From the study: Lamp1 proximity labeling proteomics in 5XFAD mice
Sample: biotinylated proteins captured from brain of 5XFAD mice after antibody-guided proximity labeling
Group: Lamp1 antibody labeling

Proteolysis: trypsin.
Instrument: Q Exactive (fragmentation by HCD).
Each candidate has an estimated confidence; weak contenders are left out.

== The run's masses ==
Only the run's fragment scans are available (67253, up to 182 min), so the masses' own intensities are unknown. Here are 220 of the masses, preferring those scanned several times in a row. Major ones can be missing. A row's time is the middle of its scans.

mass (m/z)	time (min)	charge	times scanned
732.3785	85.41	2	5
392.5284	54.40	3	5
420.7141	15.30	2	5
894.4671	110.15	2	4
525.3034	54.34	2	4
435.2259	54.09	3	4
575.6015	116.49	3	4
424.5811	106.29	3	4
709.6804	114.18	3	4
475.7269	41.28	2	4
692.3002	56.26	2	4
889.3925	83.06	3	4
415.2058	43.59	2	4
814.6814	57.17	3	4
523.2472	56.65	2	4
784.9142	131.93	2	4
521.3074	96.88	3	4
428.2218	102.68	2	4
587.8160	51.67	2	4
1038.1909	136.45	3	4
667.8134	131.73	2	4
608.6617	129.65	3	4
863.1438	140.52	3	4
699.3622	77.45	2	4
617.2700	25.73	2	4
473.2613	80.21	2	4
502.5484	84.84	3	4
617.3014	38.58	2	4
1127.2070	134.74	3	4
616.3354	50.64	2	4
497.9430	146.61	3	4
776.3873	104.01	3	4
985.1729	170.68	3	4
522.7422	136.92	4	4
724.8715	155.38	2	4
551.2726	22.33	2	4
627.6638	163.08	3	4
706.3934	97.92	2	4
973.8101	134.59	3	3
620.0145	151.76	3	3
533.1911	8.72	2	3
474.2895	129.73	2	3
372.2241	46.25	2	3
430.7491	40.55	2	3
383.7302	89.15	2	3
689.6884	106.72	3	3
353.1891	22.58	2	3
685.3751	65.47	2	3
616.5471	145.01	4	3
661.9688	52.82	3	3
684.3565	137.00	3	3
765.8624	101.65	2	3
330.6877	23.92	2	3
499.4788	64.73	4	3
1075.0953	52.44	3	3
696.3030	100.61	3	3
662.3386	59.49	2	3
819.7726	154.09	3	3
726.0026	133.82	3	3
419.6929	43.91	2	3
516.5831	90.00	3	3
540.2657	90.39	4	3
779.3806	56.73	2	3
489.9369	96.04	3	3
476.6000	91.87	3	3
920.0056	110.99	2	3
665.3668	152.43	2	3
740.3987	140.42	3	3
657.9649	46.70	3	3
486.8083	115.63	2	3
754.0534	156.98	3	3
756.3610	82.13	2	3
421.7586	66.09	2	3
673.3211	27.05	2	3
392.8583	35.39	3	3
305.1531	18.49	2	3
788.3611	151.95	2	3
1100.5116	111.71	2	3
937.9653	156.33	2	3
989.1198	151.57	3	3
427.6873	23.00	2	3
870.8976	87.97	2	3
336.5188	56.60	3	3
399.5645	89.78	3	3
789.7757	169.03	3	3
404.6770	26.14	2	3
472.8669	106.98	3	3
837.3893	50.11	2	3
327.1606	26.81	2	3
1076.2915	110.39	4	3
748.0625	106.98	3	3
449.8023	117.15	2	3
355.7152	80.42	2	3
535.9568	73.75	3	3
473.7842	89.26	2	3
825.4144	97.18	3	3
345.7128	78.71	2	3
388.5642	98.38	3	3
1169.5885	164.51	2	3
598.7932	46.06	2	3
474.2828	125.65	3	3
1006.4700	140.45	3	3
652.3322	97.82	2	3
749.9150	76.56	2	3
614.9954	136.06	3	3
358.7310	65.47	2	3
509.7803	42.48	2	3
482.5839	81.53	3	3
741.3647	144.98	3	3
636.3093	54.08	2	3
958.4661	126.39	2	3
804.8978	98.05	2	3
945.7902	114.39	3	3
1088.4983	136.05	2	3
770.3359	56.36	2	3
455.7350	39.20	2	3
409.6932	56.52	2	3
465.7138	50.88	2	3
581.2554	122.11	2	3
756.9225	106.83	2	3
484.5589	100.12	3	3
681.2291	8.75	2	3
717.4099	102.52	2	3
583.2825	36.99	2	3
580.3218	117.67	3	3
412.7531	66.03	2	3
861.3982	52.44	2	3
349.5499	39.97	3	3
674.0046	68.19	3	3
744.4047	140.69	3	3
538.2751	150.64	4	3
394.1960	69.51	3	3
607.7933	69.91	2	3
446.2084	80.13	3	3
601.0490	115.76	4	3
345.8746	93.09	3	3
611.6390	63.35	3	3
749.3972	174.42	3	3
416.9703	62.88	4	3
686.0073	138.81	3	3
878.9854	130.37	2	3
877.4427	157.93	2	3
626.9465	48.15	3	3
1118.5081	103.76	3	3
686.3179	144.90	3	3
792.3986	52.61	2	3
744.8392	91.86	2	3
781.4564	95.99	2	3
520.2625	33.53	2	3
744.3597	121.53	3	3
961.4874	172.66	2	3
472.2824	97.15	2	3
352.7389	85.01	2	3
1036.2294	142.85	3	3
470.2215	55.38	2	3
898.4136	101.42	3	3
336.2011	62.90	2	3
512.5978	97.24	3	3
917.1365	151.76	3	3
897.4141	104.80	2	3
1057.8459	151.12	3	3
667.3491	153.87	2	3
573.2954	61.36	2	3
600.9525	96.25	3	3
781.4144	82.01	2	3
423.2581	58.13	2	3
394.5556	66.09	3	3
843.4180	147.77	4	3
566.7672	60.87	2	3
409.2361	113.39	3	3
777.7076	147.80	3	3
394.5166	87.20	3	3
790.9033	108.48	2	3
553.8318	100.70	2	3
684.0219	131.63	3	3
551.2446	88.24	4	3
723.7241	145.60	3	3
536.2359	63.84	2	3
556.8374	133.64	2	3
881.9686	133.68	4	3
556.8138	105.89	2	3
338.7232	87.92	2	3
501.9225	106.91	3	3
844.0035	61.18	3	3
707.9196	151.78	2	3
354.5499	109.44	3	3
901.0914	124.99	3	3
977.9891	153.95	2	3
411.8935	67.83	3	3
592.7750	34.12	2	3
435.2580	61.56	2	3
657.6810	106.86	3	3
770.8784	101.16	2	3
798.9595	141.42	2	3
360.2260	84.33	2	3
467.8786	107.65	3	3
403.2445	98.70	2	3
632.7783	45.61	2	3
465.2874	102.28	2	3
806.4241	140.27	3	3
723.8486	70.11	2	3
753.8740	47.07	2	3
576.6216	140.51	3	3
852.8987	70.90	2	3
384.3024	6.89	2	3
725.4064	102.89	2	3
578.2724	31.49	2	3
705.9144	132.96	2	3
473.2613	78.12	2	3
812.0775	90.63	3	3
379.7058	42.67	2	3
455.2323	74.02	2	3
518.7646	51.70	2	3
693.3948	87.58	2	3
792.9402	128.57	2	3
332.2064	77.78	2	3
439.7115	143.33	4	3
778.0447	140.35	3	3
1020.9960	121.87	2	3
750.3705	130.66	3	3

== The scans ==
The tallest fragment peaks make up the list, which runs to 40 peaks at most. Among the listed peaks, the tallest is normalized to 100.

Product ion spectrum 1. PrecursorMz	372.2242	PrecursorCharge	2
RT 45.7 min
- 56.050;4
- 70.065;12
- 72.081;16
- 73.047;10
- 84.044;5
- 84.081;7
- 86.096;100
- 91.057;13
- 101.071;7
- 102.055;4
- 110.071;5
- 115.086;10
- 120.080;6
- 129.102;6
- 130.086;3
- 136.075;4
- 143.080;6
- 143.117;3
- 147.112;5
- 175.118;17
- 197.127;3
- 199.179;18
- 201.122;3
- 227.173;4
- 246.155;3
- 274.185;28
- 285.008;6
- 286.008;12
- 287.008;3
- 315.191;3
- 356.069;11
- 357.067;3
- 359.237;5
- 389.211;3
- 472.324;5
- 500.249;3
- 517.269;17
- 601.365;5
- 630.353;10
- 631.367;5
Fragment ions: 175.118 [y1 +R], 246.155 [y2 +A], 359.237 [y3 +L], 472.324 [y4 +I], 601.365 [y5 +E], 143.080 [b2 +AA], 115.086 [a2], 84.044 [E-18 immonium], 86.096 [L/I immonium], 102.055 [E immonium]
Ranking: {"AAEILAR": "75%", "AAELLAR": "25%"}
Leucine and isoleucine cannot be told apart here.

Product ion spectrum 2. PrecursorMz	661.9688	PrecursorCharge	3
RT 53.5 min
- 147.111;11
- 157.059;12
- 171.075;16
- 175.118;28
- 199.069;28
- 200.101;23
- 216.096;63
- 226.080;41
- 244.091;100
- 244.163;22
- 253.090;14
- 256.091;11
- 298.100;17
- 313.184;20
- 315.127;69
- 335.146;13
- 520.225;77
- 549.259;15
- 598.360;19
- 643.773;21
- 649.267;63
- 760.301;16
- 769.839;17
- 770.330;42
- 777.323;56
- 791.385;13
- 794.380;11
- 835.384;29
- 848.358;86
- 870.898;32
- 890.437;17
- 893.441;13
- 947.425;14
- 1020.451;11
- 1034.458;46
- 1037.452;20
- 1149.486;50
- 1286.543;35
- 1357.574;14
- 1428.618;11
Fragment ions: 175.118 [y1 +R], 335.146 [y2 +C(+57.02)], 520.225 [y4 +GQ], 649.267 [y5 +E], 777.323 [y6 +Q], 848.358 [y7 +A], 947.425 [y8 +V], 1034.458 [y9 +S], 1149.486 [y10 +D], 1286.543 [y11 +H], 643.773 [y11^2], 1357.574 [y12 +A], 1428.618 [y13 +A], 835.384 [y15^2 +IQ], 870.898 [y16^2 +A], 244.091 [b2 +NE], 315.127 [b3 +A], 1037.452 [b10], 760.301 [y6-17], 769.839 [y14-18^2], 770.330 [y14-17^2], 226.080 [b2-18], 298.100 [b3-17], 216.096 [a2], 200.101 [internal QA], 253.090 [internal HD], 313.184 [internal AIQ]
Ranking: {"NEAIQAAHDSVAQEGQC(+57.02)R": "99%"}

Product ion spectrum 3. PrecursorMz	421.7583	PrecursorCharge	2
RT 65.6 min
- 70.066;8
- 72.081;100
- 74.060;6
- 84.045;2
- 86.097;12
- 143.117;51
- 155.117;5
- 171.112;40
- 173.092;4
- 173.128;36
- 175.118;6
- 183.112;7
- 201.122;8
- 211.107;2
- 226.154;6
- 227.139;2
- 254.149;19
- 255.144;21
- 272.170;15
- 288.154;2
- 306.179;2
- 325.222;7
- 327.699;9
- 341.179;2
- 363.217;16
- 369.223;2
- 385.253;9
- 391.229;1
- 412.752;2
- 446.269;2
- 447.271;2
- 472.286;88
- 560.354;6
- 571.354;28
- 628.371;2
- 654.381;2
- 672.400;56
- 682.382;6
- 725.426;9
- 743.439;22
Fragment ions: 175.118 [y1 +R], 272.170 [y2 +P], 385.253 [y3 +L], 472.286 [y4 +S], 672.400 [y6 +TV], 743.439 [y7 +A], 171.112 [b2 +VA], 255.144 [y2-17], 327.699 [y6-18^2], 725.426 [y7-18], 363.217 [y7-18^2], 254.149 [b3-18], 143.117 [a2], 412.752 [precursor-18^2], 173.092 [internal AT], 173.128 [internal TV-28], 183.112 [internal TV-18], 201.122 [internal TV], 288.154 [internal TVS], 70.066 [P immonium], 72.081 [V immonium], 74.060 [T immonium], 86.097 [L/I immonium]
Ranking: {"VATVSLPR": "99%"}

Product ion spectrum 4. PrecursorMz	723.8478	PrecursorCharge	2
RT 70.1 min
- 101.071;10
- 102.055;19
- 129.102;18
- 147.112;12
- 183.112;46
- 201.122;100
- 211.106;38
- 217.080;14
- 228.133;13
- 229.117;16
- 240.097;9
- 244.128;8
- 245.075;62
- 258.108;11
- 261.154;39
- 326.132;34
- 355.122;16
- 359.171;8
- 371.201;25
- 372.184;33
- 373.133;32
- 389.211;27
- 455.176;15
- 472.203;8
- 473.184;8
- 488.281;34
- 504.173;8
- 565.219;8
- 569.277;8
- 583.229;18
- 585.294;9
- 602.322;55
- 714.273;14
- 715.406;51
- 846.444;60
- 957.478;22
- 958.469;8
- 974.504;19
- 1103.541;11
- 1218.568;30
Fragment ions: 147.112 [y1 +K], 261.154 [y2 +N], 389.211 [y3 +Q], 488.281 [y4 +V], 602.322 [y5 +N], 715.406 [y6 +L], 846.444 [y7 +M], 974.504 [y8 +Q], 1103.541 [y9 +E], 1218.568 [y10 +D], 229.117 [b2 +EV], 473.184 [b4 +DE], 129.102 [y1-18], 244.128 [y2-17], 371.201 [y3-18], 372.184 [y3-17], 585.294 [y5-17], 957.478 [y8-17], 211.106 [b2-18], 326.132 [b3-18], 455.176 [b4-18], 583.229 [b5-18], 714.273 [b6-18], 102.055 [a1], 201.122 [a2], 217.080 [internal DE-28], 228.133 [internal LN], 240.097 [internal EQ-18], 245.075 [internal DE], 258.108 [internal EQ], 355.122 [internal DEQ-18], 359.171 [internal MLN], 373.133 [internal DEQ], 472.203 [internal VDEQ], 504.173 [internal DEQM], 101.071 [Q immonium]
Ranking: {"EVDEQMLNVQNK": "99%"}

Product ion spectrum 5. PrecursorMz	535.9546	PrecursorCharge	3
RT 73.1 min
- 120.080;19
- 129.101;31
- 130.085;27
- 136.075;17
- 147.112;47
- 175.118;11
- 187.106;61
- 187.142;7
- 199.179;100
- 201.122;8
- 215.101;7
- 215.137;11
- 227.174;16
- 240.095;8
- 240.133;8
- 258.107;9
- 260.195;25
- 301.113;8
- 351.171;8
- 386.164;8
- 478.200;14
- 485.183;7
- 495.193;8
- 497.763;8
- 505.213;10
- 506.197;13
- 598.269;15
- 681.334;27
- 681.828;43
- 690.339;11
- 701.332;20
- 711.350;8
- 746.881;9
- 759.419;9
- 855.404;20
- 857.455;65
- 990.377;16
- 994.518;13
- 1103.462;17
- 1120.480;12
Fragment ions: 147.112 [y1 +K], 260.195 [y2 +I], 187.142 [y3^2 +L], 857.455 [y7], 994.518 [y8 +H], 497.763 [y8^2], 690.339 [y11^2 +QEQ], 746.881 [y12^2 +I], 227.174 [b2 +LI], 129.101 [y1-18], 130.085 [y1-17], 681.334 [y11-18^2], 681.828 [y11-17^2], 199.179 [a2], 240.095 [internal QE-18], 258.107 [internal QE], 386.164 [internal QEQ], 485.183 [internal PEEE], 598.269 [internal PEEEL], 711.350 [internal PEEELI]
Ranking: {"LIQEQHPEEELIK": "99%"}

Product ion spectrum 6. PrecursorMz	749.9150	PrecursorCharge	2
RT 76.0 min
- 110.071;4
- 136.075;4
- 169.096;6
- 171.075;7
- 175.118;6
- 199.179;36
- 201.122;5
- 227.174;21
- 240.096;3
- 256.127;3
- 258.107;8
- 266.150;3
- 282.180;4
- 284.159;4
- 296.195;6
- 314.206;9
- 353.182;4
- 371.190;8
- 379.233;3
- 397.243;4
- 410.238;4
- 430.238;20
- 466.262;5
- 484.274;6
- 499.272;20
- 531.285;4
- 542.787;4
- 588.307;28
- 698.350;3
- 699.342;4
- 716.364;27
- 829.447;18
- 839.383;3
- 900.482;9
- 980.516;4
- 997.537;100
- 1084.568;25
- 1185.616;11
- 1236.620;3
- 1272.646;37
Fragment ions: 175.118 [y1 +R], 430.238 [y4 +PAS], 531.285 [y5 +T], 588.307 [y6 +G], 716.364 [y7 +Q], 829.447 [y8 +L], 900.482 [y9 +A], 997.537 [y10 +P], 499.272 [y10^2], 1084.568 [y11 +S], 542.787 [y11^2], 1185.616 [y12 +T], 1272.646 [y13 +S], 227.174 [b2 +LL], 314.206 [b3 +S], 698.350 [y7-18], 699.342 [y7-17], 980.516 [y10-17], 296.195 [b3-18], 397.243 [b4-18], 484.274 [b5-18], 199.179 [a2], 169.096 [internal PA], 201.122 [internal LS], 256.127 [internal SPA], 282.180 [internal PAL], 410.238 [internal PALQ]
Ranking: {"LLSTSPALQGTPASR": "99%"}

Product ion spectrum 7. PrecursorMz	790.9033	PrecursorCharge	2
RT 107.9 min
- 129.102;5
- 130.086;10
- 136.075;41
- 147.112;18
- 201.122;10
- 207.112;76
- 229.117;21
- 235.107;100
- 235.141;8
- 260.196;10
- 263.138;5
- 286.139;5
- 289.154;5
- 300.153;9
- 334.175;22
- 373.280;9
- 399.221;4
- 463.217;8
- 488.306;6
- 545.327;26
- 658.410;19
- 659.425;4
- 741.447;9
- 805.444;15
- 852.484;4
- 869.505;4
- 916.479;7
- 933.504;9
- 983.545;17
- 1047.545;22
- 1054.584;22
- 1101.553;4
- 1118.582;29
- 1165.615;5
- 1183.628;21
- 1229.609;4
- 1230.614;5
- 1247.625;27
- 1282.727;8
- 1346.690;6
Fragment ions: 147.112 [y1 +K], 260.196 [y2 +I], 373.280 [y3 +L], 488.306 [y4 +D], 545.327 [y5 +G], 658.410 [y6 +L], 805.444 [y7 +M(+15.99)], 933.504 [y8 +Q], 1047.545 [y9 +N], 1118.582 [y10 +A], 1247.625 [y11 +E], 1346.690 [y12 +V], 235.107 [b2 +AY], 334.175 [b3 +V], 463.217 [b4 +E], 129.102 [y1-18], 130.086 [y1-17], 741.447 [y7-64], 869.505 [y8-64], 916.479 [y8-17], 983.545 [y9-64], 1054.584 [y10-64], 1101.553 [y10-17], 1183.628 [y11-64], 1229.609 [y11-18], 207.112 [a2], 201.122 [internal VE-28], 229.117 [internal VE], 235.141 [internal YV-28], 263.138 [internal YV], 286.139 [internal LGD], 300.153 [internal VEA], 399.221 [internal LGDL], 136.075 [Y immonium], 1230.614 [y11-18 iso1]
Ranking: {"AYVEANQM(+15.99)LGDLIK": "99%"}

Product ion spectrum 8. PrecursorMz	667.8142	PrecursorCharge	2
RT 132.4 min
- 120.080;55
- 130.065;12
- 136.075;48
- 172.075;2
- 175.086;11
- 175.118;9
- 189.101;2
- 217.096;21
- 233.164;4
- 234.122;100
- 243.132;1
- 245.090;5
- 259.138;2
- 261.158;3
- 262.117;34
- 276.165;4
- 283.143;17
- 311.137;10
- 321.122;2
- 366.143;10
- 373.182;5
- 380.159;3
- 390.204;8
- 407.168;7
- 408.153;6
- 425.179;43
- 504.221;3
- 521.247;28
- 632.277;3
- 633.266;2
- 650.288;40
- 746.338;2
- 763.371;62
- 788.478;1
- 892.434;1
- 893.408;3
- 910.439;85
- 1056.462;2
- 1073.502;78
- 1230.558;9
Fragment ions: 175.118 [y1 +R], 276.165 [y2 +T], 390.204 [y3 +N], 521.247 [y4 +M], 650.288 [y5 +E], 763.371 [y6 +L], 910.439 [y7 +F], 1073.502 [y8 +Y], 262.117 [b2 +NF], 425.179 [b3 +Y], 259.138 [y2-17], 373.182 [y3-17], 504.221 [y4-17], 632.277 [y5-18], 633.266 [y5-17], 892.434 [y7-18], 893.408 [y7-17], 245.090 [b2-17], 407.168 [b3-18], 408.153 [b3-17], 234.122 [a2], 233.164 [internal FL-28], 243.132 [internal LE], 261.158 [internal FL], 283.143 [internal FY-28], 311.137 [internal FY], 120.080 [F immonium], 136.075 [Y immonium]
Ranking: {"NFYFLEMNTR": "99%"}

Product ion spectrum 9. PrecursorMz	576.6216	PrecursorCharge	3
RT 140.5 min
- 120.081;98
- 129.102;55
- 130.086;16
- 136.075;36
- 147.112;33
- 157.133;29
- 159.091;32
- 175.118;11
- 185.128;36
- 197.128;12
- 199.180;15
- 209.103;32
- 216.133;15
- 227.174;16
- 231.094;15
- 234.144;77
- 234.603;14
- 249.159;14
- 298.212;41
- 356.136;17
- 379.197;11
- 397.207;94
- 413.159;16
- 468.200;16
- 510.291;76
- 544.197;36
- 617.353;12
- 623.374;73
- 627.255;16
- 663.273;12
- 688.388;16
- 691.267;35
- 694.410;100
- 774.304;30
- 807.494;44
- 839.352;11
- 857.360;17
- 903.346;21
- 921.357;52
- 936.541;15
Fragment ions: 147.112 [y1 +K], 234.144 [y2 +S], 397.207 [y3 +Y], 510.291 [y4 +L], 623.374 [y5 +I], 694.410 [y6 +A], 807.494 [y7 +L], 936.541 [y8 +E], 209.103 [b2 +AH], 356.136 [b3 +M(+15.99)], 413.159 [b4 +G], 544.197 [b5 +M], 691.267 [b6 +F], 921.357 [b8 +TE], 129.102 [y1-18], 130.086 [y1-17], 216.133 [y2-18], 379.197 [y3-18], 774.304 [b7-18], 857.360 [b8-64], 903.346 [b8-18], 663.273 [a6], 157.133 [internal LA-28], 185.128 [internal LA], 199.180 [internal IL-28], 227.174 [internal IL], 298.212 [internal LAI], 120.081 [F immonium], 136.075 [Y immonium]
Ranking: {"AHM(+15.99)GMFTELAILYSK": "98%"}

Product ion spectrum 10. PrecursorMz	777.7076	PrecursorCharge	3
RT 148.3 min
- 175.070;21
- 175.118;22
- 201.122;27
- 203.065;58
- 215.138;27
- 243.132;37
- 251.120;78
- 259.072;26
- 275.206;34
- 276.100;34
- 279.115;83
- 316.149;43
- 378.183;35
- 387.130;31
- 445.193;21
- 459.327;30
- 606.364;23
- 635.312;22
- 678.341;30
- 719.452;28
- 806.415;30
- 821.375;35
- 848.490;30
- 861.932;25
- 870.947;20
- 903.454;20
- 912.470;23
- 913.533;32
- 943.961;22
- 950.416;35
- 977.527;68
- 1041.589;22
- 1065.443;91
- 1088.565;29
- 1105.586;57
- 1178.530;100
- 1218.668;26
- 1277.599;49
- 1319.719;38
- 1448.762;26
Fragment ions: 275.206 [y2 +KK], 459.327 [y4 +AL], 606.364 [y5 +M(+15.99)], 719.452 [y6 +L], 848.490 [y7 +E], 977.527 [y8 +E], 1105.586 [y9 +Q], 1218.668 [y10 +L], 1319.719 [y11 +T], 1448.762 [y12 +E], 806.415 [y13^2 +Y], 943.961 [y15^2 +M(+15.99)Q], 203.065 [b2 +SD], 316.149 [b3 +L], 445.193 [b4 +E], 913.533 [y8-64], 1041.589 [y9-64], 1088.565 [y9-17], 861.932 [y14-17^2], 175.070 [a2], 215.138 [internal TL], 243.132 [internal LE], 276.100 [internal M(+15.99)Q]
Ranking: {"SDLEM(+15.99)QYETLQEELM(+15.99)ALKK": "99%"}

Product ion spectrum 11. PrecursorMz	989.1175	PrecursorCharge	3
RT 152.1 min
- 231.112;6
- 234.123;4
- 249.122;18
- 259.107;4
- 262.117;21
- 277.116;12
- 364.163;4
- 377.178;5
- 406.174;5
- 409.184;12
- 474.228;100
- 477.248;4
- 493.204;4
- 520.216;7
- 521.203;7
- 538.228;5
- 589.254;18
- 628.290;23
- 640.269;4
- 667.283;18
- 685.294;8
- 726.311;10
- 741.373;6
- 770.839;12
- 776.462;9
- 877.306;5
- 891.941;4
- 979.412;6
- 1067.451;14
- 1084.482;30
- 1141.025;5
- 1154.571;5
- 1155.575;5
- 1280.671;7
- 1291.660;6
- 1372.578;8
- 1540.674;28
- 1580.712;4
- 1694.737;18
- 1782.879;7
Fragment ions: 377.178 [y3 +SDR], 474.228 [y4 +P], 589.254 [y5 +D], 726.311 [y6 +H], 877.306 [y7 +C(+47.98)], 1372.578 [y11], 1540.674 [y13 +PA], 770.839 [y13^2], 979.412 [y17^2], 1084.482 [y19^2 +PL], 1141.025 [y20^2 +L], 277.116 [b2 +EF], 538.228 [b4 +FN], 685.294 [b5 +F], 259.107 [b2-18], 406.174 [b3-18], 520.216 [b4-18], 521.203 [b4-17], 667.283 [b5-18], 249.122 [a2], 234.123 [internal FN-28], 262.117 [internal FN], 409.184 [internal FFN], 628.290 [internal PLSSQD]
Ranking: {"EFFNFLPLSSQDPAPIREC(+47.98)HDPSDR": "90%"}

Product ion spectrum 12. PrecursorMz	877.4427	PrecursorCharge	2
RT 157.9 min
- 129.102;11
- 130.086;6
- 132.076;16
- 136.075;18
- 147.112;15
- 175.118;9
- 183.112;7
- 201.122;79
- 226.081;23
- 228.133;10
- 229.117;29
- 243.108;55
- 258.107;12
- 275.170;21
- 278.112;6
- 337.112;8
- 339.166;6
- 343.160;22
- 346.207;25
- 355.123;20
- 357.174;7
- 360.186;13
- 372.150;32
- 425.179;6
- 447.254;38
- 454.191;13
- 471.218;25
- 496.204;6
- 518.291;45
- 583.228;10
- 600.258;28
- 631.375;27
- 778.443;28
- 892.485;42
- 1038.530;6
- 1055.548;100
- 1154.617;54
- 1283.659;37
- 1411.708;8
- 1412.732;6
Fragment ions: 147.112 [y1 +K], 275.170 [y3 +GA], 346.207 [y4 +A], 447.254 [y5 +T], 518.291 [y6 +A], 631.375 [y7 +L], 778.443 [y8 +F], 892.485 [y9 +N], 1055.548 [y10 +Y], 1154.617 [y11 +V], 1283.659 [y12 +E], 1411.708 [y13 +Q], 229.117 [b2 +DI], 343.160 [b3 +N], 471.218 [b4 +Q], 600.258 [b5 +E], 129.102 [y1-18], 130.086 [y1-17], 1038.530 [y10-17], 454.191 [b4-17], 583.228 [b5-17], 201.122 [a2], 228.133 [internal IN], 243.108 [internal NQ], 258.107 [internal QE], 278.112 [internal YN], 339.166 [internal QEV-18], 357.174 [internal QEV], 372.150 [internal NQE], 425.179 [internal YNF], 136.075 [Y immonium]
Ranking: {"DINQEVYNFLATAGAK": "99%"}

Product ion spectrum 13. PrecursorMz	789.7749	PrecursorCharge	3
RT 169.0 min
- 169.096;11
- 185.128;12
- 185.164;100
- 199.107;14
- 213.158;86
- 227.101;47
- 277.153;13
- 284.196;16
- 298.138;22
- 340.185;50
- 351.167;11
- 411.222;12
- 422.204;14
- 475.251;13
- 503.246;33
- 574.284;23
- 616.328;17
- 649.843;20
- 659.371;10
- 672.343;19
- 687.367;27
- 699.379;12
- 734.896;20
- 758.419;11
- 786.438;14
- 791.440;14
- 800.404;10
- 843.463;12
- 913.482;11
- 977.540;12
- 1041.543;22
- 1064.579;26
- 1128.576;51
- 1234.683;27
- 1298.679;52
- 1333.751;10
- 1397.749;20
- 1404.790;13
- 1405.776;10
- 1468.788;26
Fragment ions: 351.167 [y3 +GM(+15.99)K], 422.204 [y4 +A], 672.343 [y6 +HL], 800.404 [y7 +Q], 913.482 [y8 +I], 1041.543 [y10 +GA], 1128.576 [y11 +S], 1298.679 [y13 +GI], 649.843 [y13^2], 1397.749 [y14 +V], 699.379 [y14^2], 1468.788 [y15 +A], 734.896 [y15^2], 791.440 [y16^2 +I], 213.158 [b2 +IV], 284.196 [b3 +A], 786.438 [b7], 977.540 [y10-64], 1064.579 [y11-64], 1234.683 [y13-64], 1333.751 [y14-64], 1404.790 [y15-64], 185.164 [a2], 169.096 [internal AP], 185.128 [internal IA], 199.107 [internal PE-28], 227.101 [internal PE], 277.153 [internal LY], 298.138 [internal APE], 340.185 [internal PEL], 411.222 [internal APEL], 503.246 [internal PELY], 616.328 [internal PELYI], 687.367 [internal PELYIA]
Ranking: {"IVAPELYIAVGISGAIQHLAGM(+15.99)K": "99%"}

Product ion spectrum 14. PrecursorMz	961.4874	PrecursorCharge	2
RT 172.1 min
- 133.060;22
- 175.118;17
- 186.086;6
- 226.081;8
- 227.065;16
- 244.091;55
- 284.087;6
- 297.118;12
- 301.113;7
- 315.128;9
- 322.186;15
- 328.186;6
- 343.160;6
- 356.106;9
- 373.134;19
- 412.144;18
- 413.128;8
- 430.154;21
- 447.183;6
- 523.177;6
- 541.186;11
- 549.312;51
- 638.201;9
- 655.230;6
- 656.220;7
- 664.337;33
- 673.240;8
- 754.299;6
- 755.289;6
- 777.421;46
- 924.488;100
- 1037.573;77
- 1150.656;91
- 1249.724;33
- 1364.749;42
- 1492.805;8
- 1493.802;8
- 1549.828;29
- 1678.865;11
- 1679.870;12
Fragment ions: 175.118 [y1 +R], 322.186 [y2 +F], 549.312 [y4 +NI], 664.337 [y5 +D], 777.421 [y6 +I], 924.488 [y7 +F], 1037.573 [y8 +L], 1150.656 [y9 +L], 1249.724 [y10 +V], 1364.749 [y11 +D], 1492.805 [y12 +Q], 1549.828 [y13 +G], 1678.865 [y14 +E], 244.091 [b2 +DQ], 373.134 [b3 +E], 430.154 [b4 +G], 673.240 [b6 +QD], 226.081 [b2-18], 227.065 [b2-17], 356.106 [b3-17], 412.144 [b4-18], 413.128 [b4-17], 541.186 [b5-17], 655.230 [b6-18], 754.299 [b7-18], 186.086 [internal GQ], 297.118 [internal QEG-18], 301.113 [internal GQD], 315.128 [internal QEG], 328.186 [internal DVL], 343.160 [internal QDV], 1493.802 [y12 iso1], 1679.870 [y14 iso1]
Ranking: {"DQEGQDVLLFIDNIFR": "99%"}

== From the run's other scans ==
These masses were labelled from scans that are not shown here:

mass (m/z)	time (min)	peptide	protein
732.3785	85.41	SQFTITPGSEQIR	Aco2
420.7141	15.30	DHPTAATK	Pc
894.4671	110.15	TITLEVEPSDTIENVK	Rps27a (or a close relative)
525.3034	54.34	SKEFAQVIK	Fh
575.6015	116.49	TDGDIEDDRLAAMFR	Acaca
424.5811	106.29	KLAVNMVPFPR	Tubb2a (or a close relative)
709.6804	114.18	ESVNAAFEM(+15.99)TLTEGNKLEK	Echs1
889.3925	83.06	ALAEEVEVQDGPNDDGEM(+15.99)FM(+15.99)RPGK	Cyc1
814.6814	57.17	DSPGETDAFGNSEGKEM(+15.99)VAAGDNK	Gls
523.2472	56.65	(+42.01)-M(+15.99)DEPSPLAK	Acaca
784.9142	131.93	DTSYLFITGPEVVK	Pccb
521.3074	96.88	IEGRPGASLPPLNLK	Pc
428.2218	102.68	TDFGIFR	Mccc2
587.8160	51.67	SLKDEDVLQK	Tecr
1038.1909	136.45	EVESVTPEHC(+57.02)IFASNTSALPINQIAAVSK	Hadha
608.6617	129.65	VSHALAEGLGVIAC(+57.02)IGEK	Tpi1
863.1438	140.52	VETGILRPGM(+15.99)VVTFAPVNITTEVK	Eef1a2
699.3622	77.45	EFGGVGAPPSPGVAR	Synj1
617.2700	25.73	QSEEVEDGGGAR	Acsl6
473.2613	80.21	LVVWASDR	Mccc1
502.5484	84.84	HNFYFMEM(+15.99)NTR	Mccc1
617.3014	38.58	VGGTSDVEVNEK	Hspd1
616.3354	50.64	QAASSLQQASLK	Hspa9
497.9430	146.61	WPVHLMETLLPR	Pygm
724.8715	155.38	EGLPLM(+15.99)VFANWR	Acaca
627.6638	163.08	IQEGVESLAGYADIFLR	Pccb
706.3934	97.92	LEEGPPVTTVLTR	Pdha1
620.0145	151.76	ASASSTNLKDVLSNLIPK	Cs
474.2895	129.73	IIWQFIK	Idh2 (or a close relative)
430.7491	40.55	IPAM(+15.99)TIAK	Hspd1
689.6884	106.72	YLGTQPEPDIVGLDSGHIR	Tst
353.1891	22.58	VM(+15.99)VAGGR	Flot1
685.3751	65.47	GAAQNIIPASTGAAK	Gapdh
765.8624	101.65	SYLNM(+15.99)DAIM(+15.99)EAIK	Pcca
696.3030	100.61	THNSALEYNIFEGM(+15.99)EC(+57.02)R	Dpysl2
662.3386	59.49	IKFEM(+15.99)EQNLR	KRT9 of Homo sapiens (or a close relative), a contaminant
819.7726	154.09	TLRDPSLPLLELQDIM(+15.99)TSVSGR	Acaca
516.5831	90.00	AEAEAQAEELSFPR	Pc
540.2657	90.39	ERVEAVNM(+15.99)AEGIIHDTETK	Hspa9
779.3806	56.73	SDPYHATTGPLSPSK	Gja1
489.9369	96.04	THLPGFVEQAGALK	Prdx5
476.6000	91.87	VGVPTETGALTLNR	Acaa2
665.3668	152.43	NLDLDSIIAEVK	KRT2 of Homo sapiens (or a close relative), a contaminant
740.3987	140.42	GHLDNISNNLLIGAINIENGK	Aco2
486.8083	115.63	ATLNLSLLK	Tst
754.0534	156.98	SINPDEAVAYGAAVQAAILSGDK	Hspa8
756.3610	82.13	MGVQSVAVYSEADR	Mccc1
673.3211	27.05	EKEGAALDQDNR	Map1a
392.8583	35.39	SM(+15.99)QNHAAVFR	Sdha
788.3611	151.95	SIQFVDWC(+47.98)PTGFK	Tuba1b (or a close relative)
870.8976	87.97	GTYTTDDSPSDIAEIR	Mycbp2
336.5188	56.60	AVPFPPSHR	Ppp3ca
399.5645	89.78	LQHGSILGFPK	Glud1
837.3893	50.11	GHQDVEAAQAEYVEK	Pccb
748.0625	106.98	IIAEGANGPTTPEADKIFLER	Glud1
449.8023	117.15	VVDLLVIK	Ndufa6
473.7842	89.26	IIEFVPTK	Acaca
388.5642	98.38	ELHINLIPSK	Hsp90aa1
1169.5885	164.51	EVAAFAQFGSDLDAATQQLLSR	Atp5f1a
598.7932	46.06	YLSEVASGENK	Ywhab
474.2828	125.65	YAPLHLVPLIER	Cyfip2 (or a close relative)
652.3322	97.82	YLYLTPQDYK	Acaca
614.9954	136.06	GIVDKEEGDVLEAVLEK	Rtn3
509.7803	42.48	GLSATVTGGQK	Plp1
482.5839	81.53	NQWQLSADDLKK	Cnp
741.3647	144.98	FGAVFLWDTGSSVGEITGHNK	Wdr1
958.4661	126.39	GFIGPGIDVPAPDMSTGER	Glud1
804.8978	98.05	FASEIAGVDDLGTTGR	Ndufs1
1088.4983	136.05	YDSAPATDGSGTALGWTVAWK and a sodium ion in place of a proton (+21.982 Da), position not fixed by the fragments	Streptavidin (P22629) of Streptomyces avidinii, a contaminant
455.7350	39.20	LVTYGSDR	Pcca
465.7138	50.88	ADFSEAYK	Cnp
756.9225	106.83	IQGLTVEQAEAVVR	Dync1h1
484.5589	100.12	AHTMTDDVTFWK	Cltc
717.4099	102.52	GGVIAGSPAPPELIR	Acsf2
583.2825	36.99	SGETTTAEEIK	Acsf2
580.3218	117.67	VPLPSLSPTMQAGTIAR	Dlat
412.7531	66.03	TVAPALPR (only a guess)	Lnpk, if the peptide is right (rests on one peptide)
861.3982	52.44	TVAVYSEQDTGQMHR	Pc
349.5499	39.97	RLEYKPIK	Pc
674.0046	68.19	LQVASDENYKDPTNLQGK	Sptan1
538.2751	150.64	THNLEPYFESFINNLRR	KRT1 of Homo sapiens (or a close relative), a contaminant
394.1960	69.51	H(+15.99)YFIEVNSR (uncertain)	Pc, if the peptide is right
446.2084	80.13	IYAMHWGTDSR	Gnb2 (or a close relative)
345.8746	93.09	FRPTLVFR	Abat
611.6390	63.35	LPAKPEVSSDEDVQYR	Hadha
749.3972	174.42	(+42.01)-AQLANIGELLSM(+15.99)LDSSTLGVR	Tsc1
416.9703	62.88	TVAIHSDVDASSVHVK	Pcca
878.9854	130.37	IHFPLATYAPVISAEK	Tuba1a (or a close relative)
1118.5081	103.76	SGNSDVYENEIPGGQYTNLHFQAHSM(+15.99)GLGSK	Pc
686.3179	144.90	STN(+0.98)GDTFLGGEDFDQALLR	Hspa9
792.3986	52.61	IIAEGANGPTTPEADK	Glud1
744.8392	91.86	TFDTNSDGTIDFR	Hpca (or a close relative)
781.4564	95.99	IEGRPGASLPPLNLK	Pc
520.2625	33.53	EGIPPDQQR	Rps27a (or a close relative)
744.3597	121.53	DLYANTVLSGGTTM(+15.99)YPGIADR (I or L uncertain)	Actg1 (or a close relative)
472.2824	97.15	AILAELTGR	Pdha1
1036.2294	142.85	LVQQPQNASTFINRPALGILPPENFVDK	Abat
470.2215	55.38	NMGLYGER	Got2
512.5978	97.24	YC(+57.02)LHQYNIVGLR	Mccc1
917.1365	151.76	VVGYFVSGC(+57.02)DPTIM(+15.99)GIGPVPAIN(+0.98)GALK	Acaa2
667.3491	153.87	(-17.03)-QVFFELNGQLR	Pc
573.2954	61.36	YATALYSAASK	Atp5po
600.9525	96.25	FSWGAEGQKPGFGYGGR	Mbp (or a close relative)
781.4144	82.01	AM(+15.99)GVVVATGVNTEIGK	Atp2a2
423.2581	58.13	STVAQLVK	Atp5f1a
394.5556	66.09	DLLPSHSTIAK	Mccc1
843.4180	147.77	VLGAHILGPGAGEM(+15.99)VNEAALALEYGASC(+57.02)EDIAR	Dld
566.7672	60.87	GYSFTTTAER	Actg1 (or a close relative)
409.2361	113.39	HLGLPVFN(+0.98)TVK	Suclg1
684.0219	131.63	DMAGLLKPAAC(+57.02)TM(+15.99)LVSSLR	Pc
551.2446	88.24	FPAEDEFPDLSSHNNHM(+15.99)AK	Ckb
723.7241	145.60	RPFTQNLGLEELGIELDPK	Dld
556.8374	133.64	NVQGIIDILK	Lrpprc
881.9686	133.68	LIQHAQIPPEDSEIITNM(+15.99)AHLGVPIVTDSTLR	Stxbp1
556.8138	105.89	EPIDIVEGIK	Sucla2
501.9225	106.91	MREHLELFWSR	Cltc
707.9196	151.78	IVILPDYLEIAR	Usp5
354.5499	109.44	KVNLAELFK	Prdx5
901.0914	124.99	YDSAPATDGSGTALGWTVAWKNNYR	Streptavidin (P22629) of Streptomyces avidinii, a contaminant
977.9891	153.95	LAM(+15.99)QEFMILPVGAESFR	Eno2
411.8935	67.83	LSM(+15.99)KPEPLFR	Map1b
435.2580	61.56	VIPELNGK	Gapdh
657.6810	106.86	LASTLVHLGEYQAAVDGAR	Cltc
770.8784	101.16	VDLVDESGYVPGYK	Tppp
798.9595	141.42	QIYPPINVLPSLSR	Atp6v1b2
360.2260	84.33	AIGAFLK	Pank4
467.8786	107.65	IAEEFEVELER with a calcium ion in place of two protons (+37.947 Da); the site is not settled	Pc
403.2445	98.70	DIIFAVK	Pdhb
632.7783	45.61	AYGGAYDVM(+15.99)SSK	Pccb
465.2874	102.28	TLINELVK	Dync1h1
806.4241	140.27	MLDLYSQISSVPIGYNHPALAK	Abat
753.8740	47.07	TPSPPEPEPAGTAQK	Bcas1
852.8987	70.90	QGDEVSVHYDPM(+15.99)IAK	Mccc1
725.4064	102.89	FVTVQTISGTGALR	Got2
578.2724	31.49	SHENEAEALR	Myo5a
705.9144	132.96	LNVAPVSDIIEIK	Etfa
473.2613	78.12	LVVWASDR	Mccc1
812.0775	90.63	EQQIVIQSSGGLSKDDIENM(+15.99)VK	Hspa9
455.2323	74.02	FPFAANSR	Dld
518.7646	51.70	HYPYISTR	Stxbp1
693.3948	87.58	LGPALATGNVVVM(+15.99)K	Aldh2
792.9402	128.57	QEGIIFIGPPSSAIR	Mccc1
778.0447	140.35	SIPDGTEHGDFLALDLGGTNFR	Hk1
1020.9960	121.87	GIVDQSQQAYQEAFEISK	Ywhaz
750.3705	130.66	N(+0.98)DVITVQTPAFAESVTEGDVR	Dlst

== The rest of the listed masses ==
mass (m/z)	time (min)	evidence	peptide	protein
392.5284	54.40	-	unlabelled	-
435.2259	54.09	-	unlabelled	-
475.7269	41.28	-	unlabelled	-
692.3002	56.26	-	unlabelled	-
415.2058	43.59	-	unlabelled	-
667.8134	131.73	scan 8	NFYFLEMNTR	Pcca
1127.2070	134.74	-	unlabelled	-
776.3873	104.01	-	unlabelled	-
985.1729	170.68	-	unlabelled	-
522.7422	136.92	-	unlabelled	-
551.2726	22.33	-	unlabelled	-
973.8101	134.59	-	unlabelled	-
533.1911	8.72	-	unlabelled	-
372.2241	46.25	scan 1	AAEILAR (I or L uncertain)	Atp1a1 (or a close relative)
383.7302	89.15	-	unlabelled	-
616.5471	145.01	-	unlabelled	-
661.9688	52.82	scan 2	NEAIQAAHDSVAQEGQC(+57.02)R	Uchl1
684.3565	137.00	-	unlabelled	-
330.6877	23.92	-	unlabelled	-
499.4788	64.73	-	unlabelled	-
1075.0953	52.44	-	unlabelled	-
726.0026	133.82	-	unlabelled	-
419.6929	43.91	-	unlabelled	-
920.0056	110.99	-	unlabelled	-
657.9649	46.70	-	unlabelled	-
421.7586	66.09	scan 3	VATVSLPR	Trypsin (P00761) of Sus scrofa, a contaminant
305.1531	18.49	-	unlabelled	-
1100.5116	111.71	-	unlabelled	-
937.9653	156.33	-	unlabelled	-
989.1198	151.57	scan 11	EFFNFLPLSSQDPAPIREC(+47.98)HDPSDR	Pccb
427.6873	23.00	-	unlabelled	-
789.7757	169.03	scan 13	IVAPELYIAVGISGAIQHLAGM(+15.99)K	Etfa
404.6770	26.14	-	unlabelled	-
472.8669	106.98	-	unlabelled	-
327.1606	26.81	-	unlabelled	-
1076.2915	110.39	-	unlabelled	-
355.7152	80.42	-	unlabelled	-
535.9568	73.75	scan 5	LIQEQHPEEELIK	Sptan1
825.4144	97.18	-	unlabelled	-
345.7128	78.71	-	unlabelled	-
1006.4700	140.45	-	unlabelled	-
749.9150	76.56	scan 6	LLSTSPALQGTPASR	Ncdn
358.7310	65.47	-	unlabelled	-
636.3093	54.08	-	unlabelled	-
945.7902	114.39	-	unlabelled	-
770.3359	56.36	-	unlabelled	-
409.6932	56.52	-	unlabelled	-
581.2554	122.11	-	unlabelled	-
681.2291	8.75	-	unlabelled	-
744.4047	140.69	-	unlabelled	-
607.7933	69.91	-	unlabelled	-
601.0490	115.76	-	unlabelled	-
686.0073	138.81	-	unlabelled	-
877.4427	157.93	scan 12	DINQEVYNFLATAGAK	Aco2
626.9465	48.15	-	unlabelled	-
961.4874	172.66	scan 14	DQEGQDVLLFIDNIFR	Atp5f1b
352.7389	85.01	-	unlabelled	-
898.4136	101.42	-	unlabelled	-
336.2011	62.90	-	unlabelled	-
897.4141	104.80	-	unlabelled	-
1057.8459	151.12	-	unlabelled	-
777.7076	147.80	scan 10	SDLEM(+15.99)QYETLQEELM(+15.99)ALKK	KRT9 of Homo sapiens (or a close relative), a contaminant
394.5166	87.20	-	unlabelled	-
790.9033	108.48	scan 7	AYVEANQM(+15.99)LGDLIK	Pc
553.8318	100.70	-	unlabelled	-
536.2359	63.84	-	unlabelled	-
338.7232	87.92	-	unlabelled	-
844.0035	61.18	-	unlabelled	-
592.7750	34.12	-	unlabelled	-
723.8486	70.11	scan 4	EVDEQMLNVQNK	Tubb2a (or a close relative)
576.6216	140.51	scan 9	AHM(+15.99)GMFTELAILYSK	Cltc
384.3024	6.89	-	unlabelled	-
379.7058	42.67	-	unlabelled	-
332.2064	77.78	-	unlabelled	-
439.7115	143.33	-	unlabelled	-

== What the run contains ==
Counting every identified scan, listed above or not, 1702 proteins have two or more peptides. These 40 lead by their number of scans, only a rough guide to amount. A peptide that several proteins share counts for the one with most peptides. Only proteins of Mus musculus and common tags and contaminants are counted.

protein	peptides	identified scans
Pyruvate carboxylase, mitochondrial (Pc, Q05920)	163	1601
Streptavidin (P22629, Streptomyces avidinii), a common contaminant	46	1072
Acetyl-CoA carboxylase 1 (Acaca, Q5SWU9)	168	806
Propionyl-CoA carboxylase alpha chain, mitochondrial (Pcca, Q91ZA3)	69	642
Methylcrotonoyl-CoA carboxylase subunit alpha, mitochondrial (Mccc1, Q99MR8)	56	485
Tubulin alpha-1A chain (Tuba1a, P68369) (or a close relative)	57	467
Tubulin beta-2A chain (Tubb2a, Q7TMM9)	49	445
Cytoplasmic dynein 1 heavy chain 1 (Dync1h1, Q9JHU4)	206	413
Clathrin heavy chain 1 (Cltc, Q68FD5)	101	378
Spectrin alpha chain, non-erythrocytic 1 (Sptan1, P16546)	154	372
Aconitate hydratase, mitochondrial (Aco2, Q99KI0)	60	331
Spectrin beta chain, non-erythrocytic 1 (Sptbn1, Q62261)	125	326
Propionyl-CoA carboxylase beta chain, mitochondrial (Pccb, Q99MN9)	38	241
Sodium/potassium-transporting ATPase subunit alpha-3 (Atp1a3, Q6PIC6)	50	232
Glyceraldehyde-3-phosphate dehydrogenase (Gapdh, P16858)	29	225
Actin, cytoplasmic 2 (Actg1, P63260)	28	217
Creatine kinase B-type (Ckb, Q04447)	23	215
Microtubule-associated protein 2 (Map2, P20357)	91	207
Plectin (Plec, Q9QXS1)	148	205
Microtubule-associated protein 1A (Map1a, Q9QYR6)	103	200
Keratin, type II cytoskeletal 1 (KRT1, P04264, Homo sapiens), a common contaminant	55	191
Elongation factor Tu, mitochondrial (Tufm, Q8BFR5)	30	177
Dihydropyrimidinase-related protein 2 (Dpysl2, O08553)	26	170
Calcium/calmodulin-dependent protein kinase type II subunit alpha (Camk2a, P11798)	30	166
4-aminobutyrate aminotransferase, mitochondrial (Abat, P61922)	37	162
Microtubule-associated protein 1B (Map1b, P14873)	78	157
Trifunctional enzyme subunit alpha, mitochondrial (Hadha, Q8BMS1)	38	156
Protein bassoon (Bsn, O88737)	96	155
Keratin, type I cytoskeletal 10 (KRT10, P13645, Homo sapiens), a common contaminant	40	155
Syntaxin-binding protein 1 (Stxbp1, O08599)	43	153
Heat shock cognate 71 kDa protein (Hspa8, P63017)	41	151
Stress-70 protein, mitochondrial (Hspa9, P38647)	39	151
Glutamate dehydrogenase 1, mitochondrial (Glud1, P26443)	33	149
ATP synthase F(1) complex catalytic subunit beta, mitochondrial (Atp5f1b, P56480)	27	149
Pyruvate kinase PKM (Pkm, P52480)	46	145
Succinate--CoA ligase [ADP-forming] subunit beta, mitochondrial (Sucla2, Q9Z2I9)	28	140
60 kDa heat shock protein, mitochondrial (Hspd1, P63038)	39	139
Keratin, type I cytoskeletal 9 (KRT9, P35527, Homo sapiens), a common contaminant	32	137
Dynamin-1 (Dnm1, P39053)	48	134
ATP synthase F(1) complex subunit alpha, mitochondrial (Atp5f1a, Q03265)	30	124